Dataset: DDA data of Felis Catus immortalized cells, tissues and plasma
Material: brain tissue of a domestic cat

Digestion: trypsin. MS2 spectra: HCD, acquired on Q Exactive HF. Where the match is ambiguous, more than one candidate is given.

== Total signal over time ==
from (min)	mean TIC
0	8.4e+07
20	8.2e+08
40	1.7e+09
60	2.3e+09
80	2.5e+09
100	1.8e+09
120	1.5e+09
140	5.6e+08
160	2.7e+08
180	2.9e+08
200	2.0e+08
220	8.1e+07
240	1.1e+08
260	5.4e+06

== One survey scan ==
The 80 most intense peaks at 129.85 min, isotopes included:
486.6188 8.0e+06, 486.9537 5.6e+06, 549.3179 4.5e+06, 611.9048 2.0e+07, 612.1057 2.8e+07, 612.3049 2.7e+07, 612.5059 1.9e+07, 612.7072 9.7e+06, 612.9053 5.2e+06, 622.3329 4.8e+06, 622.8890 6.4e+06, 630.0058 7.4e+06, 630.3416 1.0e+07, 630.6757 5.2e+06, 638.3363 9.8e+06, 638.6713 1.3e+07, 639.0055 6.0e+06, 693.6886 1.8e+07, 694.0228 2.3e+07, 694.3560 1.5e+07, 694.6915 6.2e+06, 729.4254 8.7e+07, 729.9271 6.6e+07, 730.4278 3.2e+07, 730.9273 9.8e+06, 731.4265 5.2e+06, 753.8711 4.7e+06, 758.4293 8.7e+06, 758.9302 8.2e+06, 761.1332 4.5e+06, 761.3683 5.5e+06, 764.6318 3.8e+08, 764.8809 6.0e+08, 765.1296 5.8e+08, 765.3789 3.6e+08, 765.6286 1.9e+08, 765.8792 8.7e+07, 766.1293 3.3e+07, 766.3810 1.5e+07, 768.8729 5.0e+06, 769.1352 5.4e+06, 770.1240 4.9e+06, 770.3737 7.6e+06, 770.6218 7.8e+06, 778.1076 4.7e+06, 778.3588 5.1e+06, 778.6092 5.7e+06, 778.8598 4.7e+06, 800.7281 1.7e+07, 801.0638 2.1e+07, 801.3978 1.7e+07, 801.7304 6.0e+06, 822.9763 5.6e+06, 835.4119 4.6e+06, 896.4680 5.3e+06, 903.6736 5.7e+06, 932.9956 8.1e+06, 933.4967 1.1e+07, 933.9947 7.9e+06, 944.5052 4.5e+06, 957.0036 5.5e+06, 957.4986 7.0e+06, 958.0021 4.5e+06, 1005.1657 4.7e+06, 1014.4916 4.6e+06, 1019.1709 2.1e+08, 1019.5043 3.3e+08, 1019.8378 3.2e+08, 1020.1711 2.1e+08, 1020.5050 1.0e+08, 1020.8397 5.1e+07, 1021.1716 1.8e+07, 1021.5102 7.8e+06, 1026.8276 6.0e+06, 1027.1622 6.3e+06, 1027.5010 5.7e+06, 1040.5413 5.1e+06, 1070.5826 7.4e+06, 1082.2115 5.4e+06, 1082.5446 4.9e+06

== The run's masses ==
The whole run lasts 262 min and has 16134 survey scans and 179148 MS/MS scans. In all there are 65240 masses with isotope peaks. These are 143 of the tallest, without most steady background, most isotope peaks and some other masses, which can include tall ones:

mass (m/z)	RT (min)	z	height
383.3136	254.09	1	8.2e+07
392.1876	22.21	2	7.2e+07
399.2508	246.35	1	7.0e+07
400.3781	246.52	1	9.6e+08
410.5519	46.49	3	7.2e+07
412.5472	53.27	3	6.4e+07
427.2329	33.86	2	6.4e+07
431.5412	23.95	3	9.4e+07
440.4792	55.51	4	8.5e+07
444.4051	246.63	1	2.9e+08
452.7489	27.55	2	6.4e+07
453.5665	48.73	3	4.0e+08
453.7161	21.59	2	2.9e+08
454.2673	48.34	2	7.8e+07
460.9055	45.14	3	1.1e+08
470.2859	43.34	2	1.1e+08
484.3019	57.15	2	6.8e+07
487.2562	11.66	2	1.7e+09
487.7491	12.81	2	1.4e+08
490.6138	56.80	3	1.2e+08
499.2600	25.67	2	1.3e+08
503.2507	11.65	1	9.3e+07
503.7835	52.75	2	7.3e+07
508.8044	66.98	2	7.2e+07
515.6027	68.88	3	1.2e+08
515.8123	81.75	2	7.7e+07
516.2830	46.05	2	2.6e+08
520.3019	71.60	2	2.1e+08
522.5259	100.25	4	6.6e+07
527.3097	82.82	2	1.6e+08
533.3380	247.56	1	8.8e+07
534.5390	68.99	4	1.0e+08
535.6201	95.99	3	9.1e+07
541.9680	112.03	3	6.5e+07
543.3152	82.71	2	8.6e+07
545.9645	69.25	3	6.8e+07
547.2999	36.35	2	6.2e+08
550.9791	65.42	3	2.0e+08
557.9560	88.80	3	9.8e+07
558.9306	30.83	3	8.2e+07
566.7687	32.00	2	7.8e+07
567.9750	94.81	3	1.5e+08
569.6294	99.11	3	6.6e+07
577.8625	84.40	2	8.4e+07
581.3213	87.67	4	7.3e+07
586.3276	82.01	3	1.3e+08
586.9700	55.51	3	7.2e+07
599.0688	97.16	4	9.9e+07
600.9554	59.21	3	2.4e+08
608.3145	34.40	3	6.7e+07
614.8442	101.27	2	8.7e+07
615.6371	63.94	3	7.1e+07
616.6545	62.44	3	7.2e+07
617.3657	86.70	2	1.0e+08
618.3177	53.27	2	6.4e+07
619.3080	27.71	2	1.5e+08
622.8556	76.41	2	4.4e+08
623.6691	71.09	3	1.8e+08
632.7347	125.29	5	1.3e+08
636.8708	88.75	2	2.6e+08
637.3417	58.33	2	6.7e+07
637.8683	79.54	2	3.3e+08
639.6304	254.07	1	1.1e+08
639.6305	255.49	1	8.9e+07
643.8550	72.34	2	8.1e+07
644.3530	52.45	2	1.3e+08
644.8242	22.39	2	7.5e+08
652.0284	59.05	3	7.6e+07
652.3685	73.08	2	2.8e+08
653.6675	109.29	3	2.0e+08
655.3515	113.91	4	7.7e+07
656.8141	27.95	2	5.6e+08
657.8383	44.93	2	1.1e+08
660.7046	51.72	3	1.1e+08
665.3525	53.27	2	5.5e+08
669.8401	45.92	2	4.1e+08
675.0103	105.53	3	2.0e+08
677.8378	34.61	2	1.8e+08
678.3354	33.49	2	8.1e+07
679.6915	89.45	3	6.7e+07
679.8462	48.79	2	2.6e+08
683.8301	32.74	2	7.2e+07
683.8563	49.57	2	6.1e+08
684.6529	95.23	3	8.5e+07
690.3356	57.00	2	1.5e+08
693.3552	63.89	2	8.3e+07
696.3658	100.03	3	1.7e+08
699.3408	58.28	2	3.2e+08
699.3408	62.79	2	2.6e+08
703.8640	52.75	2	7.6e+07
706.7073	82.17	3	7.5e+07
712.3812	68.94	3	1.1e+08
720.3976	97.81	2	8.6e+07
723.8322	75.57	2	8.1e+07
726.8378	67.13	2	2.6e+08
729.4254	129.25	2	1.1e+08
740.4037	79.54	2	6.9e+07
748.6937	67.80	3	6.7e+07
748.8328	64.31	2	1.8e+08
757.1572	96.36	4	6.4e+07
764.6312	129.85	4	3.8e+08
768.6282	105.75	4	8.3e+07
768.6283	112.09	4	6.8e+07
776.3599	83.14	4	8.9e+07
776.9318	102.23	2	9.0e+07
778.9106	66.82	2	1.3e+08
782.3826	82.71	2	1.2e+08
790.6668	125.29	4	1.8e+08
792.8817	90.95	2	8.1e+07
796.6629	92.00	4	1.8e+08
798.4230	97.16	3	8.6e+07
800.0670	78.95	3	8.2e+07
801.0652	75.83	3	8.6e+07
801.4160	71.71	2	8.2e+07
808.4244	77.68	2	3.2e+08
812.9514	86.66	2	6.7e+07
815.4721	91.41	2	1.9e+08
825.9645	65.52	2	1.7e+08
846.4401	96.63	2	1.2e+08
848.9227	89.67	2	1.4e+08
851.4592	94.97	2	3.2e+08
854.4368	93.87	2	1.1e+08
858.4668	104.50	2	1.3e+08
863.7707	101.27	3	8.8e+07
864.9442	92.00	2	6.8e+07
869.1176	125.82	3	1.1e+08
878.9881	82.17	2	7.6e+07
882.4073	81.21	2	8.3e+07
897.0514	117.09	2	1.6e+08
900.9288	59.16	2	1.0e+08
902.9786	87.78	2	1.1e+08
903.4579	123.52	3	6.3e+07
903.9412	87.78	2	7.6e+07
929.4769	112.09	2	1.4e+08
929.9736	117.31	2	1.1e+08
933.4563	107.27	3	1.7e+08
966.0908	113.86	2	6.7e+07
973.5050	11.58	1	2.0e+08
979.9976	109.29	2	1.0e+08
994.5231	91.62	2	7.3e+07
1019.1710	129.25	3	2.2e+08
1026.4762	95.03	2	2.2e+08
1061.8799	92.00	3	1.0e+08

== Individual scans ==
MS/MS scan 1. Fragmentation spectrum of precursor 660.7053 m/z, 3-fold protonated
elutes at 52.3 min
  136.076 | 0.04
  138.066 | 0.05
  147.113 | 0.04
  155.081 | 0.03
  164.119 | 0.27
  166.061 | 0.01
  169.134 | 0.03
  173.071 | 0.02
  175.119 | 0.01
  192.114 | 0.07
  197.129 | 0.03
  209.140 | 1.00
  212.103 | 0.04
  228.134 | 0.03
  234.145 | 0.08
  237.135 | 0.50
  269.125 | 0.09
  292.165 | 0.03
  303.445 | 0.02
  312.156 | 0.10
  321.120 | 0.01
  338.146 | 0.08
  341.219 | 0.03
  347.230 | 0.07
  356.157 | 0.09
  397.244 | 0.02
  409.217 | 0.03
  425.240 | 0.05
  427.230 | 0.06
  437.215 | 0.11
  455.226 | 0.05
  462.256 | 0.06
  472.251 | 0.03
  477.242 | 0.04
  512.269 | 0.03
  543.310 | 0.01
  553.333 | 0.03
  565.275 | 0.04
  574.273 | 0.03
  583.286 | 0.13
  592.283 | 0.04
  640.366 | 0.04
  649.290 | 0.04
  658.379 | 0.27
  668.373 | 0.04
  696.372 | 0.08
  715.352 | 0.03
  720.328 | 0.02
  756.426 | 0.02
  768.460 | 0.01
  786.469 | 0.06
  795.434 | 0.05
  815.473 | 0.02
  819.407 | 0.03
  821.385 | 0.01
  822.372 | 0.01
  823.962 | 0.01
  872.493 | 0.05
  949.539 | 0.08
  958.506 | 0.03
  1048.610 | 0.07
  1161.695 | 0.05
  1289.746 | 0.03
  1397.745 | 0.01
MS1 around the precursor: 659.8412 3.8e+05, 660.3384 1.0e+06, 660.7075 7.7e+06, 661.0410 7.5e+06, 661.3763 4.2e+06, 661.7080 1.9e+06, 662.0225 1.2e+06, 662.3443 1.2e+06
Call: HVPGGGSVQIVYKPVDLSK, 99%
Source protein: Microtubule-associated protein (MAPT, A0ABI7XER1)
Fragment ions:
* 136.076 = imm(Y)
* 147.113 = y(1)
* 155.081 = internal-PG
* 169.134 = internal-VP-CO
* 197.129 = internal-VP
* 209.140 = a(2)
* 212.103 = internal-PGG
* 228.134 = internal-VQ
* 234.145 = y(2)
* 237.135 = b(2)
* 269.125 = internal-PGGG
* 292.165 = internal-YK
* 312.156 = internal-PVD
* 341.219 = internal-VQI
* 347.230 = y(3)
* 356.157 = internal-PGGGS
* 425.240 = internal-PVDL
* 455.226 = internal-PGGGSV
* 462.256 = y(4)
* 512.269 = internal-PVDLS
* 543.310 = y(5)-H2O
* 574.273 = b(7)-H2O
* 592.283 = b(7)
* 640.366 = y(6)-H2O
* 658.379 = y(6)
* 768.460 = y(7)-H2O
* 786.469 = y(7)
* 819.407 = b(9)
* 823.962 = y(16)^2
* 872.493 = y(17)^2
* 949.539 = y(8)
* 1048.610 = y(9)
* 1161.695 = y(10)
* 1289.746 = y(11)

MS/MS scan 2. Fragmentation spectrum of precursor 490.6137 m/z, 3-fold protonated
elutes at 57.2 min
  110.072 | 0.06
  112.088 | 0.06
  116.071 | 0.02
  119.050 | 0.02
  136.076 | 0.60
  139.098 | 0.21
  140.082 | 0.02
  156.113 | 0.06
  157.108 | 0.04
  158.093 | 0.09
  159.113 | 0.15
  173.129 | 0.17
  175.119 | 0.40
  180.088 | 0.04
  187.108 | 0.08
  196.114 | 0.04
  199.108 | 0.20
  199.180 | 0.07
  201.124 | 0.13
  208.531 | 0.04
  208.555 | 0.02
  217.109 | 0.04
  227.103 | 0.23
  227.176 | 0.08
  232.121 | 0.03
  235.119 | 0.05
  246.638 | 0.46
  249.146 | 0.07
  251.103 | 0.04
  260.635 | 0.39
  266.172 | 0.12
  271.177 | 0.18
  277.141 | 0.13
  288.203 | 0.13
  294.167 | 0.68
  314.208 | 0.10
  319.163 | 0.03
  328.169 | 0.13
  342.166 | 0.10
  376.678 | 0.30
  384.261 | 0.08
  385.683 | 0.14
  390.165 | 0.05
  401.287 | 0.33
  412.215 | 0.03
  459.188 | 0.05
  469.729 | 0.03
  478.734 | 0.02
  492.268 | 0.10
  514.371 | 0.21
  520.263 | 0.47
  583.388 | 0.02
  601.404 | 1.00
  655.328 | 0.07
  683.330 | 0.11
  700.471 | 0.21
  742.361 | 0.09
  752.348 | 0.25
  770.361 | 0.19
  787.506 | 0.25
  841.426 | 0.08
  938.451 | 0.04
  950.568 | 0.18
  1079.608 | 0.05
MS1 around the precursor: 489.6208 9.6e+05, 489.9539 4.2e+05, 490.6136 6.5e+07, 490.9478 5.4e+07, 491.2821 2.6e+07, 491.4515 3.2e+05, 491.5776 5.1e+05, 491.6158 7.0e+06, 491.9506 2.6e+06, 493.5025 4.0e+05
Call: RHPEYSVSLLLR, 99%
Source protein: Albumin (ALB, P49064)
Fragment ions:
* 110.072 = imm(H)
* 112.088 = imm(R-NH3)
* 136.076 = imm(Y)
* 157.108 = y(1)-H2O
* 158.093 = y(1)-NH3
* 173.129 = internal-SL-CO
* 175.119 = y(1)
* 187.108 = b(3)-H2O^2
* 196.114 = b(3)^2
* 199.108 = internal-PE-CO
* 199.180 = internal-LL-CO
* 201.124 = internal-SL
* 227.103 = internal-PE
* 227.176 = internal-LL
* 235.119 = internal-HP
* 251.103 = internal-YS
* 260.635 = b(4)^2
* 266.172 = a(2)
* 271.177 = y(2)-NH3
* 277.141 = b(2)-NH3
* 288.203 = y(2)
* 294.167 = b(2)
* 314.208 = internal-SLL
* 342.166 = b(5)^2
* 376.678 = b(6)-H2O^2
* 384.261 = y(3)-NH3
* 385.683 = b(6)^2
* 390.165 = internal-PEY
* 401.287 = y(3)
* 469.729 = b(8)-H2O^2
* 478.734 = b(8)^2
* 492.268 = a(4)
* 514.371 = y(4)
* 520.263 = b(4)
* 583.388 = y(5)-H2O
* 601.404 = y(5)
* 655.328 = a(5)
* 683.330 = b(5)
* 700.471 = y(6)
* 742.361 = a(6)
* 752.348 = b(6)-H2O
* 770.361 = b(6)
* 787.506 = y(7)
* 938.451 = b(8)-H2O
* 950.568 = y(8)
* 1079.608 = y(9)

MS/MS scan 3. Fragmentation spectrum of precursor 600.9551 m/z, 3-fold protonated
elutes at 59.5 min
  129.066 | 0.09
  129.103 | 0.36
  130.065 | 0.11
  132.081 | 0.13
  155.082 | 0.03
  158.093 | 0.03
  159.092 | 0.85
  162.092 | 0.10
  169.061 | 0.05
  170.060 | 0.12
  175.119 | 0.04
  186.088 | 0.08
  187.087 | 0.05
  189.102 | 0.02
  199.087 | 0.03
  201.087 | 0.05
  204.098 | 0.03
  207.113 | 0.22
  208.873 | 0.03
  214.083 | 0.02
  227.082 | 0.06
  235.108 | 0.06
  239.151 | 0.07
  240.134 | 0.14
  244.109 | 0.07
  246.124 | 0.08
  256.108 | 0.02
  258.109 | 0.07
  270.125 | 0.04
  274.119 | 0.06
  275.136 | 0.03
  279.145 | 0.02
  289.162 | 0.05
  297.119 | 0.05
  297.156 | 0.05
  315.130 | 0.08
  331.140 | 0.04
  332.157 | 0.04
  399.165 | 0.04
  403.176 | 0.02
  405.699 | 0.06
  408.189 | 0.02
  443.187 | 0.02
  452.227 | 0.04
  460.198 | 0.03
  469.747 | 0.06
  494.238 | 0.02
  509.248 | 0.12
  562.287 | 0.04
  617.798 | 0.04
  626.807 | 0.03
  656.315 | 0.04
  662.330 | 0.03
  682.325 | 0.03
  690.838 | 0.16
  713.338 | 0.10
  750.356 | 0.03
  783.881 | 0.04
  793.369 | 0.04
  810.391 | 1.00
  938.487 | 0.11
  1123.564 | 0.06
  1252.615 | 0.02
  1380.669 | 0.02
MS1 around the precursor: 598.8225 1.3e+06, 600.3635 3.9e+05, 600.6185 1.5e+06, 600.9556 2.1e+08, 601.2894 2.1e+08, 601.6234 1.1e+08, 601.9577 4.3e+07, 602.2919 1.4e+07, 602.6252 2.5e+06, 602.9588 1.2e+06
Call: FSWGAEGQKPGFGYGGR, 99%
Source protein: Myelin basic protein (MBP, A0ABI7VTS4)
Fragment ions:
* 129.066 = internal-GA
* 155.082 = internal-PG
* 158.093 = y(1)-NH3
* 159.092 = imm(W)
* 175.119 = y(1)
* 186.088 = internal-GQ
* 201.087 = internal-AE
* 207.113 = a(2)
* 235.108 = b(2)
* 244.109 = internal-WG
* 246.124 = internal-SW-CO
* 256.108 = internal-SW-H2O
* 258.109 = internal-GAE
* 274.119 = internal-SW
* 289.162 = y(3)
* 297.119 = internal-EGQ-H2O
* 315.130 = internal-EGQ
* 331.140 = internal-SWG
* 403.176 = b(3)-H2O
* 405.699 = y(8)^2
* 452.227 = y(4)
* 460.198 = b(4)-H2O
* 469.747 = y(9)^2
* 509.248 = y(5)
* 562.287 = y(11)^2
* 617.798 = y(12)-H2O^2
* 626.807 = y(12)^2
* 656.315 = y(6)
* 662.330 = y(13)^2
* 682.325 = y(14)-NH3^2
* 690.838 = y(14)^2
* 713.338 = y(7)
* 783.881 = y(15)^2
* 793.369 = y(8)-NH3
* 810.391 = y(8)
* 938.487 = y(9)
* 1123.564 = y(11)
* 1252.615 = y(12)
* 1380.669 = y(14)

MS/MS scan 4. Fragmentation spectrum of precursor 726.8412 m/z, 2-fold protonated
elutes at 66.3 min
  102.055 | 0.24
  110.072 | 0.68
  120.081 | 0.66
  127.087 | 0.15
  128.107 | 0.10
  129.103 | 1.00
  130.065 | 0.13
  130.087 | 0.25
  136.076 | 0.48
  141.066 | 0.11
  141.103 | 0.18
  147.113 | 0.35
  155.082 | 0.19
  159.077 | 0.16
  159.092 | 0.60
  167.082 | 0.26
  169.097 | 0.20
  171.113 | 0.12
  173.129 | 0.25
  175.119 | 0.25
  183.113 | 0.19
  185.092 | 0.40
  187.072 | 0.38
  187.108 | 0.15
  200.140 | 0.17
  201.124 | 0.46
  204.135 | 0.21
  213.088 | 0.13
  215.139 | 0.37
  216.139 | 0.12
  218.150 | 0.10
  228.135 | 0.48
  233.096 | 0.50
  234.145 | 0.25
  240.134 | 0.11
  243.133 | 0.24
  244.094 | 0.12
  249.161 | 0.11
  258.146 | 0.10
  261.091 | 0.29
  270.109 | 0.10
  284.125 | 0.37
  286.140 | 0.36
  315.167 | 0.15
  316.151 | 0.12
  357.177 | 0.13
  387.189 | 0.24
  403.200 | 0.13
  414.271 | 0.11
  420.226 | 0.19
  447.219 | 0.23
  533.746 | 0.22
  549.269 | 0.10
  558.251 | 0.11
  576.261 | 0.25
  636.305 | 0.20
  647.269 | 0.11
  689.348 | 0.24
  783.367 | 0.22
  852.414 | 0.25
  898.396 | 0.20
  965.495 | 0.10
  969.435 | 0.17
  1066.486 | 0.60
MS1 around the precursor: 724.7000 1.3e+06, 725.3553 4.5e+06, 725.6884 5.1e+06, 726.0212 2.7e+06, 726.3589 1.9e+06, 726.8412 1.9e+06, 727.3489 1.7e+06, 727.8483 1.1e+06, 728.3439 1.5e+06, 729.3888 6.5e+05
Call: EMLNLYIENEGK, 90%
Source protein: Heat shock 70 kDa protein 4 (HSPA4, A0ABI7ZVE3)
Fragment ions:
* 102.055 = a(1)
* 129.103 = y(1)-H2O
* 130.087 = y(1)-NH3
* 136.076 = imm(Y)
* 147.113 = y(1)
* 187.108 = y(2)-NH3
* 204.135 = y(2)
* 233.096 = a(2)
* 261.091 = b(2)
* 315.167 = y(3)-H2O
* 316.151 = y(3)-NH3
* 357.177 = internal-IEN
* 447.219 = y(4)
* 558.251 = y(5)-H2O
* 576.261 = y(5)
* 689.348 = y(6)
* 852.414 = y(7)
* 965.495 = y(8)

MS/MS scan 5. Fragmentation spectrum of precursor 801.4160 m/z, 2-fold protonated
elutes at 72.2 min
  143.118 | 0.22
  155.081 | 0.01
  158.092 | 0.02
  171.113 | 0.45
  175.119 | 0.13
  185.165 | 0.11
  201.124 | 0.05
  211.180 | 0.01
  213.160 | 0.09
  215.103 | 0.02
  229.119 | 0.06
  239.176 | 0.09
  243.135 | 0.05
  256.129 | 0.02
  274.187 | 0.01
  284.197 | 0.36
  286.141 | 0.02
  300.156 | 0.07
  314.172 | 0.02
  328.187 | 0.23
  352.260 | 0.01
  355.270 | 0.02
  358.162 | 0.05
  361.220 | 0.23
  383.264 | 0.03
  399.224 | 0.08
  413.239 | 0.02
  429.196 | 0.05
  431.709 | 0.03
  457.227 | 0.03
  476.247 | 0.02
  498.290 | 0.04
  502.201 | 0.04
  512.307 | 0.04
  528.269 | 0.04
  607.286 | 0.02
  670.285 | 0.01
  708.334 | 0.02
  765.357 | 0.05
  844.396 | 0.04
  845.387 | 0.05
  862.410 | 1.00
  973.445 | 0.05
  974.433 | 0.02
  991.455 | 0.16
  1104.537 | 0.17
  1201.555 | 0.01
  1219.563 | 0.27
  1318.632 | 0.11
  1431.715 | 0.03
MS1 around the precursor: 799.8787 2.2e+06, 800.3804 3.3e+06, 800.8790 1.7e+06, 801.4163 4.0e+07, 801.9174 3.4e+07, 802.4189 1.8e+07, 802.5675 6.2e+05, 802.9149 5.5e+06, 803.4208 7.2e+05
Call: AVLVDLEPGTMDSVR, 99%
Source protein: a variant or close relative of Tubulin beta chain (TUBB2B, M3WL14)
Fragment ions:
* 143.118 = a(2)
* 155.081 = internal-PG
* 158.092 = y(1)-NH3
* 171.113 = b(2)
* 175.119 = y(1)
* 185.165 = internal-VL-CO
* 201.124 = internal-DL-CO
* 213.160 = internal-VL
* 215.103 = internal-VD
* 229.119 = internal-DL
* 243.135 = internal-LE
* 256.129 = internal-PGT
* 274.187 = y(2)
* 284.197 = b(3)
* 328.187 = internal-LVD
* 355.270 = a(4)
* 358.162 = internal-DLE
* 361.220 = y(3)
* 383.264 = b(4)
* 431.709 = y(8)^2
* 457.227 = internal-VDLE
* 476.247 = y(4)
* 498.290 = b(5)
* 502.201 = internal-PGTMD
* 607.286 = y(5)
* 708.334 = y(6)
* 765.357 = y(7)
* 844.396 = y(8)-H2O
* 845.387 = y(8)-NH3
* 862.410 = y(8)
* 973.445 = y(9)-H2O
* 974.433 = y(9)-NH3
* 991.455 = y(9)
* 1104.537 = y(10)
* 1201.555 = y(11)-H2O
* 1219.563 = y(11)
* 1318.632 = y(12)
* 1431.715 = y(13)

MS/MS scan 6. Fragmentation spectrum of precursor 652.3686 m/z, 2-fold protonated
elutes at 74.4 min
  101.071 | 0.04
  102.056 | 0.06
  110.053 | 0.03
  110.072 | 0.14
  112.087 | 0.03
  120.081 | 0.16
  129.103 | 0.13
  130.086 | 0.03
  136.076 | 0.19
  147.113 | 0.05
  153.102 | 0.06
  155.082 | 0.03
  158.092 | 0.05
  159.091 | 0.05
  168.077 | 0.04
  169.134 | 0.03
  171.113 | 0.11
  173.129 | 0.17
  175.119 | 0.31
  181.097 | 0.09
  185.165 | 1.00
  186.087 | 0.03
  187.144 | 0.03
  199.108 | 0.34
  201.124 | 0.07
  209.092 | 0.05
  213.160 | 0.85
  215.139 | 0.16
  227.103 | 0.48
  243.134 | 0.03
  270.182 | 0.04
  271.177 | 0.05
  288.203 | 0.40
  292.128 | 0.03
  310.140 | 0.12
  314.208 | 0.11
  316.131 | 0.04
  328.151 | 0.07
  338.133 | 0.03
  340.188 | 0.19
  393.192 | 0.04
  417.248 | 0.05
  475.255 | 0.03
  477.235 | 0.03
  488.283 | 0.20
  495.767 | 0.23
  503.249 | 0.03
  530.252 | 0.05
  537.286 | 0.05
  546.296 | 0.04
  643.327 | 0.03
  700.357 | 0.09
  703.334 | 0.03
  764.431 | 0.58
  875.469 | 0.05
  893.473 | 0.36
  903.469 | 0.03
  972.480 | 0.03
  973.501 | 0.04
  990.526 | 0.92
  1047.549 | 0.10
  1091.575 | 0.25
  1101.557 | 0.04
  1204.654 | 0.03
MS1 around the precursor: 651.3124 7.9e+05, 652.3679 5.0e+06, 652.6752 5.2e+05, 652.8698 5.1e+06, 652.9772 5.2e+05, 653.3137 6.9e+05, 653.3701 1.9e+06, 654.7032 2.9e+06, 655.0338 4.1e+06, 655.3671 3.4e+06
Call: VLTPELYAELR, 99%
Source protein: Creatine kinase B-type (CKB, A0ABI7XBY7)
Fragment ions:
* 102.056 = imm(E)
* 112.087 = imm(R-NH3)
* 136.076 = imm(Y)
* 158.092 = y(1)-NH3
* 171.113 = internal-TP-CO
* 175.119 = y(1)
* 181.097 = internal-TP-H2O
* 185.165 = a(2)
* 187.144 = internal-LT-CO
* 199.108 = internal-TP
* 209.092 = internal-PE-H2O
* 213.160 = b(2)
* 215.139 = internal-LT
* 227.103 = internal-PE
* 243.134 = internal-EL
* 271.177 = y(2)-NH3
* 288.203 = y(2)
* 310.140 = internal-TPE-H2O
* 314.208 = b(3)
* 328.151 = internal-TPE
* 340.188 = internal-PEL
* 417.248 = y(3)
* 477.235 = internal-ELYA
* 488.283 = y(4)
* 495.767 = y(8)^2
* 503.249 = internal-PELY
* 537.286 = y(9)-H2O^2
* 546.296 = y(9)^2
* 703.334 = internal-PELYAE
* 764.431 = y(6)
* 875.469 = y(7)-H2O
* 893.473 = y(7)
* 973.501 = y(8)-NH3
* 990.526 = y(8)
* 1091.575 = y(9)
* 1204.654 = y(10)

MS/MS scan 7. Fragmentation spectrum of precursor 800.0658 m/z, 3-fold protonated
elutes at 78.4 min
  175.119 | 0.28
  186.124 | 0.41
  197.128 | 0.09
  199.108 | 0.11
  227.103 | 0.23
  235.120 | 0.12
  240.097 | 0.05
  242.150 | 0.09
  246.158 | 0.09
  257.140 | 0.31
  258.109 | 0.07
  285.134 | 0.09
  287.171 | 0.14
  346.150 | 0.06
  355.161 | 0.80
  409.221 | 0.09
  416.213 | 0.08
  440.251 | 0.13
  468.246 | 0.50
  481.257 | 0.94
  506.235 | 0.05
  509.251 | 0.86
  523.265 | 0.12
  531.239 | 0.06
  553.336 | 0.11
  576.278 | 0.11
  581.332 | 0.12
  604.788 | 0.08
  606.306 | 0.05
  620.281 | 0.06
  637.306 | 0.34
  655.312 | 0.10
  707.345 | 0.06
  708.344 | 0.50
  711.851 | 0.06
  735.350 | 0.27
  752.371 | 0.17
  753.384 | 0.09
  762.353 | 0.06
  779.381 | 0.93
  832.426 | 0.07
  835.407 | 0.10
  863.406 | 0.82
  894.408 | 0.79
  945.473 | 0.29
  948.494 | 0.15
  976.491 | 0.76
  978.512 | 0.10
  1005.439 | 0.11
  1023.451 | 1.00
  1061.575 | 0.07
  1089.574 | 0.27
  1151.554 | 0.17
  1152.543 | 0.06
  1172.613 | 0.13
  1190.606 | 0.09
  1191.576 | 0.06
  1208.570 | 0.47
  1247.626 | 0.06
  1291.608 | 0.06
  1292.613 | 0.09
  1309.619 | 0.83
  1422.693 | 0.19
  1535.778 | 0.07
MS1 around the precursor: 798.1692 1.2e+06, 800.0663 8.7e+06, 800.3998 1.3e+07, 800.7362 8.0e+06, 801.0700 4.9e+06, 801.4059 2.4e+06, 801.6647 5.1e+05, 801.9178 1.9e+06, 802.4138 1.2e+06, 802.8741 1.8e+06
Call: [Gln->pyro-Glu]-QLFHPEQLITGKEDAANNYAR, 99%
Source protein: Tubulin alpha chain (TUBA4A, A0ABI8A487)
Fragment ions:
* 175.119 = y(1)
* 186.124 = internal-GK
* 197.128 = a(2)
* 199.108 = internal-PE-CO
* 227.103 = internal-PE
* 235.120 = internal-HP
* 240.097 = internal-EQ-H2O
* 242.150 = internal-QL
* 246.158 = y(2)
* 257.140 = internal-FH-CO
* 258.109 = internal-EQ
* 285.134 = internal-FH
* 287.171 = internal-TGK
* 355.161 = internal-PEQ
* 409.221 = y(3)
* 416.213 = internal-TGKE
* 468.246 = internal-PEQL
* 481.257 = a(4)
* 506.235 = y(4)-NH3
* 509.251 = b(4)
* 523.265 = y(4)
* 576.278 = y(10)^2
* 581.332 = internal-PEQLI
* 604.788 = y(11)^2
* 606.306 = b(5)
* 620.281 = y(5)-NH3
* 637.306 = y(5)
* 655.312 = y(12)^2
* 708.344 = y(6)
* 711.851 = y(13)^2
* 735.350 = b(6)
* 762.353 = y(7)-NH3
* 779.381 = y(7)
* 832.426 = y(15)^2
* 835.407 = a(7)
* 863.406 = b(7)
* 894.408 = y(8)
* 945.473 = y(17)^2
* 948.494 = a(8)
* 976.491 = b(8)
* 1005.439 = y(9)-H2O
* 1023.451 = y(9)
* 1061.575 = a(9)
* 1089.574 = b(9)
* 1151.554 = y(10)
* 1172.613 = b(10)-H2O
* 1208.570 = y(11)
* 1291.608 = y(12)-H2O
* 1292.613 = y(12)-H2O+i
* 1309.619 = y(12)
* 1422.693 = y(13)
* 1535.778 = y(14)

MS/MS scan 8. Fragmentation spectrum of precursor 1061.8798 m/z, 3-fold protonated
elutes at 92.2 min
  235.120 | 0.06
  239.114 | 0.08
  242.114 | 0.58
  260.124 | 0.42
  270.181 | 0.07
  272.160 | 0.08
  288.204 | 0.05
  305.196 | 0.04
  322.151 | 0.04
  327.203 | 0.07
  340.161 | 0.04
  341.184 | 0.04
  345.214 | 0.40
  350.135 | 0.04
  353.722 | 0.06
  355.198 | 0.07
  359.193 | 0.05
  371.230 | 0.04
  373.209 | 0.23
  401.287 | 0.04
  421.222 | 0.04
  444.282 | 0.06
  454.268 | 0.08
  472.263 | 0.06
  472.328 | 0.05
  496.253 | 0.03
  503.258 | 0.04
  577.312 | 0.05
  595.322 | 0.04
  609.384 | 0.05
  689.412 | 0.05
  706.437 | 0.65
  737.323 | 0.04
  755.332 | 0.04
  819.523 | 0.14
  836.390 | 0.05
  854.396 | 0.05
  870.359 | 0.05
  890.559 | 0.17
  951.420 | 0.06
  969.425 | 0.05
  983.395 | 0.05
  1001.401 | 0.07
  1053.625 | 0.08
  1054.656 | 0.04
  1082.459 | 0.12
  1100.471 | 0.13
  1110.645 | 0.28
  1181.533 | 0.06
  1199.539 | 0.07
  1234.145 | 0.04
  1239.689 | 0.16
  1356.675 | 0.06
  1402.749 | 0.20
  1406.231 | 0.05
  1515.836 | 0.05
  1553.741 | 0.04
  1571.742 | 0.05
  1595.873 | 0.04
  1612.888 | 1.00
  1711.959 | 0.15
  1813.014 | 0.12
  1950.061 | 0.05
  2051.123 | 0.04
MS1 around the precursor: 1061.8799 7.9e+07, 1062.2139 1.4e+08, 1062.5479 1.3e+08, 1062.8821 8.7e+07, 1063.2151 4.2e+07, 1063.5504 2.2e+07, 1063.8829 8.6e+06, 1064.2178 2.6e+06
Call: TTGIVMDSGDGVTHTVPIYEGYALPHAILR, 99%
Source protein: Actin, cytoplasmic 1 (ACTB, A0ABI7WIJ4)
Fragment ions:
* 235.120 = internal-PH
* 239.114 = internal-TH
* 242.114 = b(3)-H2O
* 260.124 = b(3)
* 270.181 = internal-GIV
* 272.160 = internal-TGI
* 288.204 = y(2)
* 305.196 = y(5)^2
* 322.151 = internal-THT-H2O
* 340.161 = internal-THT
* 345.214 = a(4)
* 350.135 = internal-YEG
* 353.722 = y(6)^2
* 355.198 = b(4)-H2O
* 371.230 = internal-TGIV
* 373.209 = b(4)
* 401.287 = y(3)
* 454.268 = b(5)-H2O
* 472.328 = y(4)
* 609.384 = y(5)
* 689.412 = y(6)-NH3
* 706.437 = y(6)
* 819.523 = y(7)
* 890.559 = y(8)
* 1053.625 = y(9)
* 1110.645 = y(10)
* 1239.689 = y(11)
* 1402.749 = y(12)
* 1515.836 = y(13)
* 1553.741 = b(16)-H2O
* 1571.742 = b(16)
* 1595.873 = y(14)-NH3
* 1612.888 = y(14)
* 1711.959 = y(15)
* 1813.014 = y(16)
* 1950.061 = y(17)
* 2051.123 = y(18)

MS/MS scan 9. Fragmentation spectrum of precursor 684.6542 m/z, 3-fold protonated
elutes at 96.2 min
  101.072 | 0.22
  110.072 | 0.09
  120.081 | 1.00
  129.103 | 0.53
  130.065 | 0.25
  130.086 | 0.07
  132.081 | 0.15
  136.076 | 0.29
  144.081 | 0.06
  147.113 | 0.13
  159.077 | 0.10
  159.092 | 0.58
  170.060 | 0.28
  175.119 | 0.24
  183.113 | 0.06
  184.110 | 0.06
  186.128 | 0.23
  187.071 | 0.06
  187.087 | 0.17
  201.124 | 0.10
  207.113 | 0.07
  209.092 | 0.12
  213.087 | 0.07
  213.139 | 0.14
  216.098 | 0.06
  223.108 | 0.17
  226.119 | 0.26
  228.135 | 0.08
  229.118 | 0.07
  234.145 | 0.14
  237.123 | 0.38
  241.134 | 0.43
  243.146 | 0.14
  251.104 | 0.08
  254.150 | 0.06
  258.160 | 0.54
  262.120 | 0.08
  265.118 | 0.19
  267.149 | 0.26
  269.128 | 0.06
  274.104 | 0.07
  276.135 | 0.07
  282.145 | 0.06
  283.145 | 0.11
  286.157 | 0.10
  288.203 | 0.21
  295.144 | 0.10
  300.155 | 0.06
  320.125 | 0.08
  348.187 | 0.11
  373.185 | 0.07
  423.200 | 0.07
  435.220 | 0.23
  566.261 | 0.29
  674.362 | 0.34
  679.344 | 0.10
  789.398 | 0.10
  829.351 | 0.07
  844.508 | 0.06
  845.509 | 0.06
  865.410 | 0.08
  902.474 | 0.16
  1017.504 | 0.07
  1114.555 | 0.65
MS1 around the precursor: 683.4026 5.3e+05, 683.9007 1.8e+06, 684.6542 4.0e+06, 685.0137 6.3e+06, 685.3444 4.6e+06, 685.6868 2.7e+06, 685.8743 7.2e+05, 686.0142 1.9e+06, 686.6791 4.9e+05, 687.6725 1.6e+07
Call: FFQSFGDLSSADAIMSNSK, 99%
Source protein: a variant or close relative of Hemoglobin subunit beta-A/B (HBB, P07412)
Fragment ions:
* 101.072 = imm(Q)
* 120.081 = imm(F)
* 129.103 = y(1)-H2O
* 130.086 = y(1)-NH3
* 147.113 = y(1)
* 234.145 = y(2)
* 267.149 = a(2)
* 274.104 = internal-SAD
* 295.144 = b(2)
* 300.155 = internal-DAI
* 320.125 = internal-FGD
* 348.187 = y(3)
* 423.200 = b(3)
* 435.220 = y(4)
* 566.261 = y(5)
* 679.344 = y(6)
* 829.351 = b(7)
* 865.410 = y(8)
Probably co-isolated: WVTYFNKPDIDAWELR (3+), giving y(1) 175.119, b(2) 286.157, y(2) 288.203, y(5) 674.362, y(7) 902.474, y(8) 1017.504, y(9) 1114.555

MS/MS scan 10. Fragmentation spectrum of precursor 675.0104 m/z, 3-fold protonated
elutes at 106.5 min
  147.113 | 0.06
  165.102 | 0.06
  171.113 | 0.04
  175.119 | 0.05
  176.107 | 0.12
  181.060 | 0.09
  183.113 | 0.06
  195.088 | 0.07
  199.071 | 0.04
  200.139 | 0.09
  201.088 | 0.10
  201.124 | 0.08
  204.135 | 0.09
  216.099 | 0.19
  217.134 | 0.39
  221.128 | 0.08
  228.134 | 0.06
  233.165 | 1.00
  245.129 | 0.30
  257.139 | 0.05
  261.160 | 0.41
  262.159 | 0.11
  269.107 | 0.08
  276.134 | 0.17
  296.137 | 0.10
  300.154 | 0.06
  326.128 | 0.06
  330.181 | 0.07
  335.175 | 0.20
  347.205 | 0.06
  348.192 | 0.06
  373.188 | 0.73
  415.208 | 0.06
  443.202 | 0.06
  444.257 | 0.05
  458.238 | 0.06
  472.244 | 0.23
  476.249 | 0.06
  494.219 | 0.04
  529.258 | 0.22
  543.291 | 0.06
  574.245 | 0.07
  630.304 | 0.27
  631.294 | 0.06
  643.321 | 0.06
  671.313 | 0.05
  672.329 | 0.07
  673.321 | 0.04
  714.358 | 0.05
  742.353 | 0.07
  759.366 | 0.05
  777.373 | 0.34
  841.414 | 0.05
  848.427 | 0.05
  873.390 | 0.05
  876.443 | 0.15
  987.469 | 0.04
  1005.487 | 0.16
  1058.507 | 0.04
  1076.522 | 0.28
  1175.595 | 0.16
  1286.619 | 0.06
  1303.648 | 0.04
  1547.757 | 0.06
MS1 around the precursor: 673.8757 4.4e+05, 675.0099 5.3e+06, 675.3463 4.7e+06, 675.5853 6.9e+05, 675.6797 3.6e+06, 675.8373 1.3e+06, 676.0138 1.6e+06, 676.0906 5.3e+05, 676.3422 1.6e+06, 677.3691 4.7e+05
Call: FLSQPFQVAEVFTGHMGK, 99%
Source protein: ATP synthase subunit beta (ATP5F1B, A0ABI7XJT4)
Fragment ions:
* 147.113 = y(1)
* 171.113 = internal-VA
* 183.113 = internal-LS-H2O
* 195.088 = internal-GH
* 200.139 = internal-QV-CO
* 201.088 = internal-AE
* 201.124 = internal-LS
* 204.135 = y(2)
* 216.099 = internal-SQ
* 217.134 = internal-PF-CO
* 228.134 = internal-QV
* 233.165 = a(2)
* 245.129 = internal-PF
* 261.160 = b(2)
* 269.107 = internal-HM
* 276.134 = internal-FQ
* 296.137 = internal-TGH
* 300.154 = internal-VAE
* 326.128 = internal-GHM
* 330.181 = b(3)-H2O
* 335.175 = y(3)
* 348.192 = b(3)
* 373.188 = internal-QPF
* 443.202 = internal-FTGH
* 458.238 = b(4)-H2O
* 476.249 = b(4)
* 529.258 = y(5)
* 543.291 = internal-PFQVA
* 630.304 = y(6)
* 643.321 = y(12)-H2O^2
* 759.366 = y(7)-H2O
* 777.373 = y(7)
* 848.427 = b(7)
* 876.443 = y(8)
* 987.469 = y(9)-H2O
* 1005.487 = y(9)
* 1058.507 = y(10)-H2O
* 1076.522 = y(10)
* 1175.595 = y(11)
* 1286.619 = y(12)-NH3
* 1303.648 = y(12)
* 1547.757 = y(14)

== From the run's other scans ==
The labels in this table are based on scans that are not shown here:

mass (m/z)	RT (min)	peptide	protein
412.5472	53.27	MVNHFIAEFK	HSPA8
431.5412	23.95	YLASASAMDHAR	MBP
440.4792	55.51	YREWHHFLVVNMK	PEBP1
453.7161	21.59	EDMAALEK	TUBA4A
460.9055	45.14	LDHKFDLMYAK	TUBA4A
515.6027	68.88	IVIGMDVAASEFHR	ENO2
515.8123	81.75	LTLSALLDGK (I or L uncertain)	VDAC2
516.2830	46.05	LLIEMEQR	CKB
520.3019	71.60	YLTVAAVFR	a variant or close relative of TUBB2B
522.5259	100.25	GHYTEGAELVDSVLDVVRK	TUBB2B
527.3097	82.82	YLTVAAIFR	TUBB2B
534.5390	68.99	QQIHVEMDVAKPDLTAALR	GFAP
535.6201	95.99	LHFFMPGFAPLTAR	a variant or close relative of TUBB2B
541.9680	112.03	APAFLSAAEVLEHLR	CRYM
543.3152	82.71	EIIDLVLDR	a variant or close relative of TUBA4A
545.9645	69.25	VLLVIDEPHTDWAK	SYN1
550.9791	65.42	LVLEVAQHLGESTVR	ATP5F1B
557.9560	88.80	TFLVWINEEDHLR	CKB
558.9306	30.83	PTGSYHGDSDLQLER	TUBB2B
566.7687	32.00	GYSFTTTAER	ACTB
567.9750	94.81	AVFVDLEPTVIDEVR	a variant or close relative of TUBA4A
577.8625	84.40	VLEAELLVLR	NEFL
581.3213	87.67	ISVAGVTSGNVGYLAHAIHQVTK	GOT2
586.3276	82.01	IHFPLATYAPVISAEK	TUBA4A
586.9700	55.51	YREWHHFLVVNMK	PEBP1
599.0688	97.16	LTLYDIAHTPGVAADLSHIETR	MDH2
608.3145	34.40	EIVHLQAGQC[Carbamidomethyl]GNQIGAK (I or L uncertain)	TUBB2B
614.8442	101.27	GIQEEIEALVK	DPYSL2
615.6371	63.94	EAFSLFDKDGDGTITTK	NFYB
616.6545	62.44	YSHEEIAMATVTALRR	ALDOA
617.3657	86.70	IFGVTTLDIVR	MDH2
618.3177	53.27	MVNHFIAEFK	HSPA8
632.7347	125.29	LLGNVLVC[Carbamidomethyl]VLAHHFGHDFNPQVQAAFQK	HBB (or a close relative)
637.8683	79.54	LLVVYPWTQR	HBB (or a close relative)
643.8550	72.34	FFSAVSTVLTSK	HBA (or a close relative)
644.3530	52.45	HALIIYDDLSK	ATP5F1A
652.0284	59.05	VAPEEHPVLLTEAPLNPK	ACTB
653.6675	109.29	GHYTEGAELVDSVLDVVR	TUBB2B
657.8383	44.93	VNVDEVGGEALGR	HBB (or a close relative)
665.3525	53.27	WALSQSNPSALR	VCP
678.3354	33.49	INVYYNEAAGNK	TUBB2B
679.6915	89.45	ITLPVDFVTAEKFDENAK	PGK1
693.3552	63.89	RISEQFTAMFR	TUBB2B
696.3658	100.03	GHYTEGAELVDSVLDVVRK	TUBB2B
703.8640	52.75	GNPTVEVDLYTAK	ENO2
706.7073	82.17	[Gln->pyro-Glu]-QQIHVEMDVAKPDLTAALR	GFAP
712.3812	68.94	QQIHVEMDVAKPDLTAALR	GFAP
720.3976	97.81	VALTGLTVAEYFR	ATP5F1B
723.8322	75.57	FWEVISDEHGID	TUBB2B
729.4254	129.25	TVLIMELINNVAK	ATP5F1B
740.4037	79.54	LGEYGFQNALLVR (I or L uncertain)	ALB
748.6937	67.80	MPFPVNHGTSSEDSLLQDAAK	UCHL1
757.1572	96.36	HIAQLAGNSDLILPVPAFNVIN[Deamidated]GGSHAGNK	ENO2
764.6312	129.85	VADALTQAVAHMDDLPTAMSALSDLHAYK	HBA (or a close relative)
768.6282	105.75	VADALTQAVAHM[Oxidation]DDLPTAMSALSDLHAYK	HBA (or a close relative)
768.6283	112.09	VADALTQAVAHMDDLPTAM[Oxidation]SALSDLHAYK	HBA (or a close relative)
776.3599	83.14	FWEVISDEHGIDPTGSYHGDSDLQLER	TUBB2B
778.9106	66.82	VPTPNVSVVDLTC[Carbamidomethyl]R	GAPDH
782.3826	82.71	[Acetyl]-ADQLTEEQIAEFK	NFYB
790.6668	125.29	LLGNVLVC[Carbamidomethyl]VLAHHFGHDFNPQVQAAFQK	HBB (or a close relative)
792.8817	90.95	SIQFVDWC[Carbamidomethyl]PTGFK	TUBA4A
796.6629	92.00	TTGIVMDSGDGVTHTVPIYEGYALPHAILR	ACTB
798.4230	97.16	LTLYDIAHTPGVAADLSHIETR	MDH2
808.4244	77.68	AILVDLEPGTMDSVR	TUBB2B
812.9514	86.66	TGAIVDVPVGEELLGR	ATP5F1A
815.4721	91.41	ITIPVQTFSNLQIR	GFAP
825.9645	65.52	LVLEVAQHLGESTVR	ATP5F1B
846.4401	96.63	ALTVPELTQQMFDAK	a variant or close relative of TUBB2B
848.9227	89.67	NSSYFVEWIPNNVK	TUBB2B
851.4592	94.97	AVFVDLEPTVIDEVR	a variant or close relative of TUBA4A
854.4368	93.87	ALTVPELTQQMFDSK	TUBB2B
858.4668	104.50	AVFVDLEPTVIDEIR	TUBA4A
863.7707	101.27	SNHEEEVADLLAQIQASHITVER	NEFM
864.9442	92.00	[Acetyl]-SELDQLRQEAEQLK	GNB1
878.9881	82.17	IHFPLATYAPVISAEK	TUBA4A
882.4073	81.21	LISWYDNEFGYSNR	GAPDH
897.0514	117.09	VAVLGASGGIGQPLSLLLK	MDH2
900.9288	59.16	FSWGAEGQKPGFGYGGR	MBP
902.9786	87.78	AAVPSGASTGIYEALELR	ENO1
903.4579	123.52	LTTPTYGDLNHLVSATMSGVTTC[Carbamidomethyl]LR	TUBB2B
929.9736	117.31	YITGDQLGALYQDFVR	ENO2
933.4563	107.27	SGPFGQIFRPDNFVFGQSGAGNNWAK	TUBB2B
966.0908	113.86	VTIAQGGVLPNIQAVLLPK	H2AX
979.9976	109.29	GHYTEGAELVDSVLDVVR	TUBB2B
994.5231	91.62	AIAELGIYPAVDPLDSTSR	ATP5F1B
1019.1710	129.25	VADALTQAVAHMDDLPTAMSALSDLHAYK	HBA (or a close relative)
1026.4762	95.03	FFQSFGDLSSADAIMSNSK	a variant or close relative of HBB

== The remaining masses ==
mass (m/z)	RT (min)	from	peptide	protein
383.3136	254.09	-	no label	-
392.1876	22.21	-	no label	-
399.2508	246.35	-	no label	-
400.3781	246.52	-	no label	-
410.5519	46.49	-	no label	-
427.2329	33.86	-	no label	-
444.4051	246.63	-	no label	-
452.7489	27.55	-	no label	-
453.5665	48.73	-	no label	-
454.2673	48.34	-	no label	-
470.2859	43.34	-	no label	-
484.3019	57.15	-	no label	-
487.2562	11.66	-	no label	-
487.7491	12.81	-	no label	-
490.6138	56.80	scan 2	RHPEYSVSLLLR	ALB
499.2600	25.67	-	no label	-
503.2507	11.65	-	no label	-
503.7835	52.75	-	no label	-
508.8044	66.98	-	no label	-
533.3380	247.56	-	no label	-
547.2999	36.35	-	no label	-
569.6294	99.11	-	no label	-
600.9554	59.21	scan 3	FSWGAEGQKPGFGYGGR	MBP
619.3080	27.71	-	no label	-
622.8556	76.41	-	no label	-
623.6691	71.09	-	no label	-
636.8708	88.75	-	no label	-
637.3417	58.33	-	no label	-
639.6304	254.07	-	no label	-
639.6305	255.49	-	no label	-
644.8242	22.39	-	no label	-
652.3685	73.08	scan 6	VLTPELYAELR	CKB
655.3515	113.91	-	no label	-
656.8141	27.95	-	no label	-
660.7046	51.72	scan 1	HVPGGGSVQIVYKPVDLSK	MAPT
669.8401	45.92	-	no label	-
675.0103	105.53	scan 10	FLSQPFQVAEVFTGHMGK	ATP5F1B
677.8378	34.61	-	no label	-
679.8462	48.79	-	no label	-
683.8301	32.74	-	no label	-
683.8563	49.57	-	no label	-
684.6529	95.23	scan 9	FFQSFGDLSSADAIMSNSK	a variant or close relative of HBB
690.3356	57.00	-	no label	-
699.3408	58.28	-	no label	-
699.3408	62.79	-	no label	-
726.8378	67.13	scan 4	EMLNLYIENEGK	HSPA4
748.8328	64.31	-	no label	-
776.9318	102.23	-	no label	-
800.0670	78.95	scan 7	[Gln->pyro-Glu]-QLFHPEQLITGKEDAANNYAR	TUBA4A
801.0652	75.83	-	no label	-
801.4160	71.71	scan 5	AVLVDLEPGTMDSVR	a variant or close relative of TUBB2B
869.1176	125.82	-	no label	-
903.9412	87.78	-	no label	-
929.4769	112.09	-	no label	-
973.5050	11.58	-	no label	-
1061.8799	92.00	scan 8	TTGIVMDSGDGVTHTVPIYEGYALPHAILR	ACTB

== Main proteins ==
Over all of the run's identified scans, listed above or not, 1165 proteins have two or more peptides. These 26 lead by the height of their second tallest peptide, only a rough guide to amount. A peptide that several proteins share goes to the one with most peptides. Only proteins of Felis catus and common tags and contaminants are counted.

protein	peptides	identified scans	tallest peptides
Tubulin beta chain (TUBB2B, M3WL14)	66	468	3.5e+08 3.2e+08 2.8e+08
Tubulin alpha chain (TUBA4A, A0ABI8A487)	50	683	3.2e+08 2.9e+08 2.1e+08
Glyceraldehyde-3-phosphate dehydrogenase (GAPDH, Q9N2D5)	33	344	4.0e+08 2.7e+08 1.3e+08
Creatine kinase B-type (CKB, A0ABI7XBY7)	33	755	2.8e+08 2.6e+08 1.5e+08
Hemoglobin subunit beta-A/B (HBB, P07412)	23	192	3.3e+08 2.3e+08 2.2e+08
Hemoglobin subunit alpha (HBA, P07405)	15	80	3.8e+08 2.1e+08 8.1e+07
ATP synthase subunit beta (ATP5F1B, A0ABI7XJT4)	32	443	2.0e+08 2.0e+08 1.1e+08
Dihydropyrimidinase-related protein 2 (DPYSL2, A0ABI7XY36)	39	560	1.7e+08 1.6e+08 8.9e+07
Actin, cytoplasmic 1 (ACTB, A0ABI7WIJ4)	33	308	1.8e+08 1.4e+08 8.5e+07
phosphopyruvate hydratase (ENO2, A0ABI7YLD6)	26	330	3.0e+08 1.2e+08 1.1e+08
Glial fibrillary acidic protein (GFAP, A0ABI7WV05)	40	319	1.9e+08 1.1e+08 4.3e+07
Malate dehydrogenase, mitochondrial (MDH2, K0J107)	19	67	1.6e+08 1.0e+08 9.9e+07
Myelin basic protein (MBP, A0ABI7VTS4)	11	59	2.4e+08 1.0e+08 9.4e+07
ATP synthase subunit alpha (ATP5F1A, A0ABI7YD11)	29	306	1.3e+08 7.7e+07 6.7e+07
Non-selective voltage-gated ion channel VDAC1 (VDAC2, A0ABI8A0Q6)	22	171	7.7e+07 7.6e+07 4.8e+07
Fructose-bisphosphate aldolase (ALDOA, A0ABI7ZTN8)	29	208	1.3e+08 7.2e+07 4.4e+07
EF-hand domain-containing protein (NFYB, A0ABI7X5G1)	16	55	1.2e+08 7.1e+07 4.2e+07
Albumin (ALB, P49064)	34	109	1.2e+08 6.9e+07 3.6e+07
Neurofilament light polypeptide (NEFL, A0ABI7YWN3)	45	282	8.4e+07 6.6e+07 5.4e+07
Heat shock protein family A (Hsp70) member 8 (HSPA8, A0ABI7YYV4)	37	188	9.0e+07 6.4e+07 5.3e+07
Neurofilament medium polypeptide (NEFM, A0ABI7YX24)	31	80	8.8e+07 6.2e+07 5.8e+07
phosphopyruvate hydratase (ENO1, A0ABI8AHC4)	33	575	1.1e+08 6.1e+07 3.6e+07
Peptidyl-prolyl cis-trans isomerase A (PPIA, Q8HXS3)	14	189	1.4e+08 6.1e+07 3.6e+07
Triosephosphate isomerase (USP5, A0ABI7XRR2)	29	92	9.4e+07 5.6e+07 5.6e+07
Spectrin alpha, non-erythrocytic 1 (SPTAN1, A0ABI8AFI9)	133	345	5.6e+07 5.5e+07 3.7e+07
Ubiquitin carboxyl-terminal hydrolase (UCHL1, A0ABI7ZPN9)	17	77	6.7e+07 5.2e+07 2.4e+07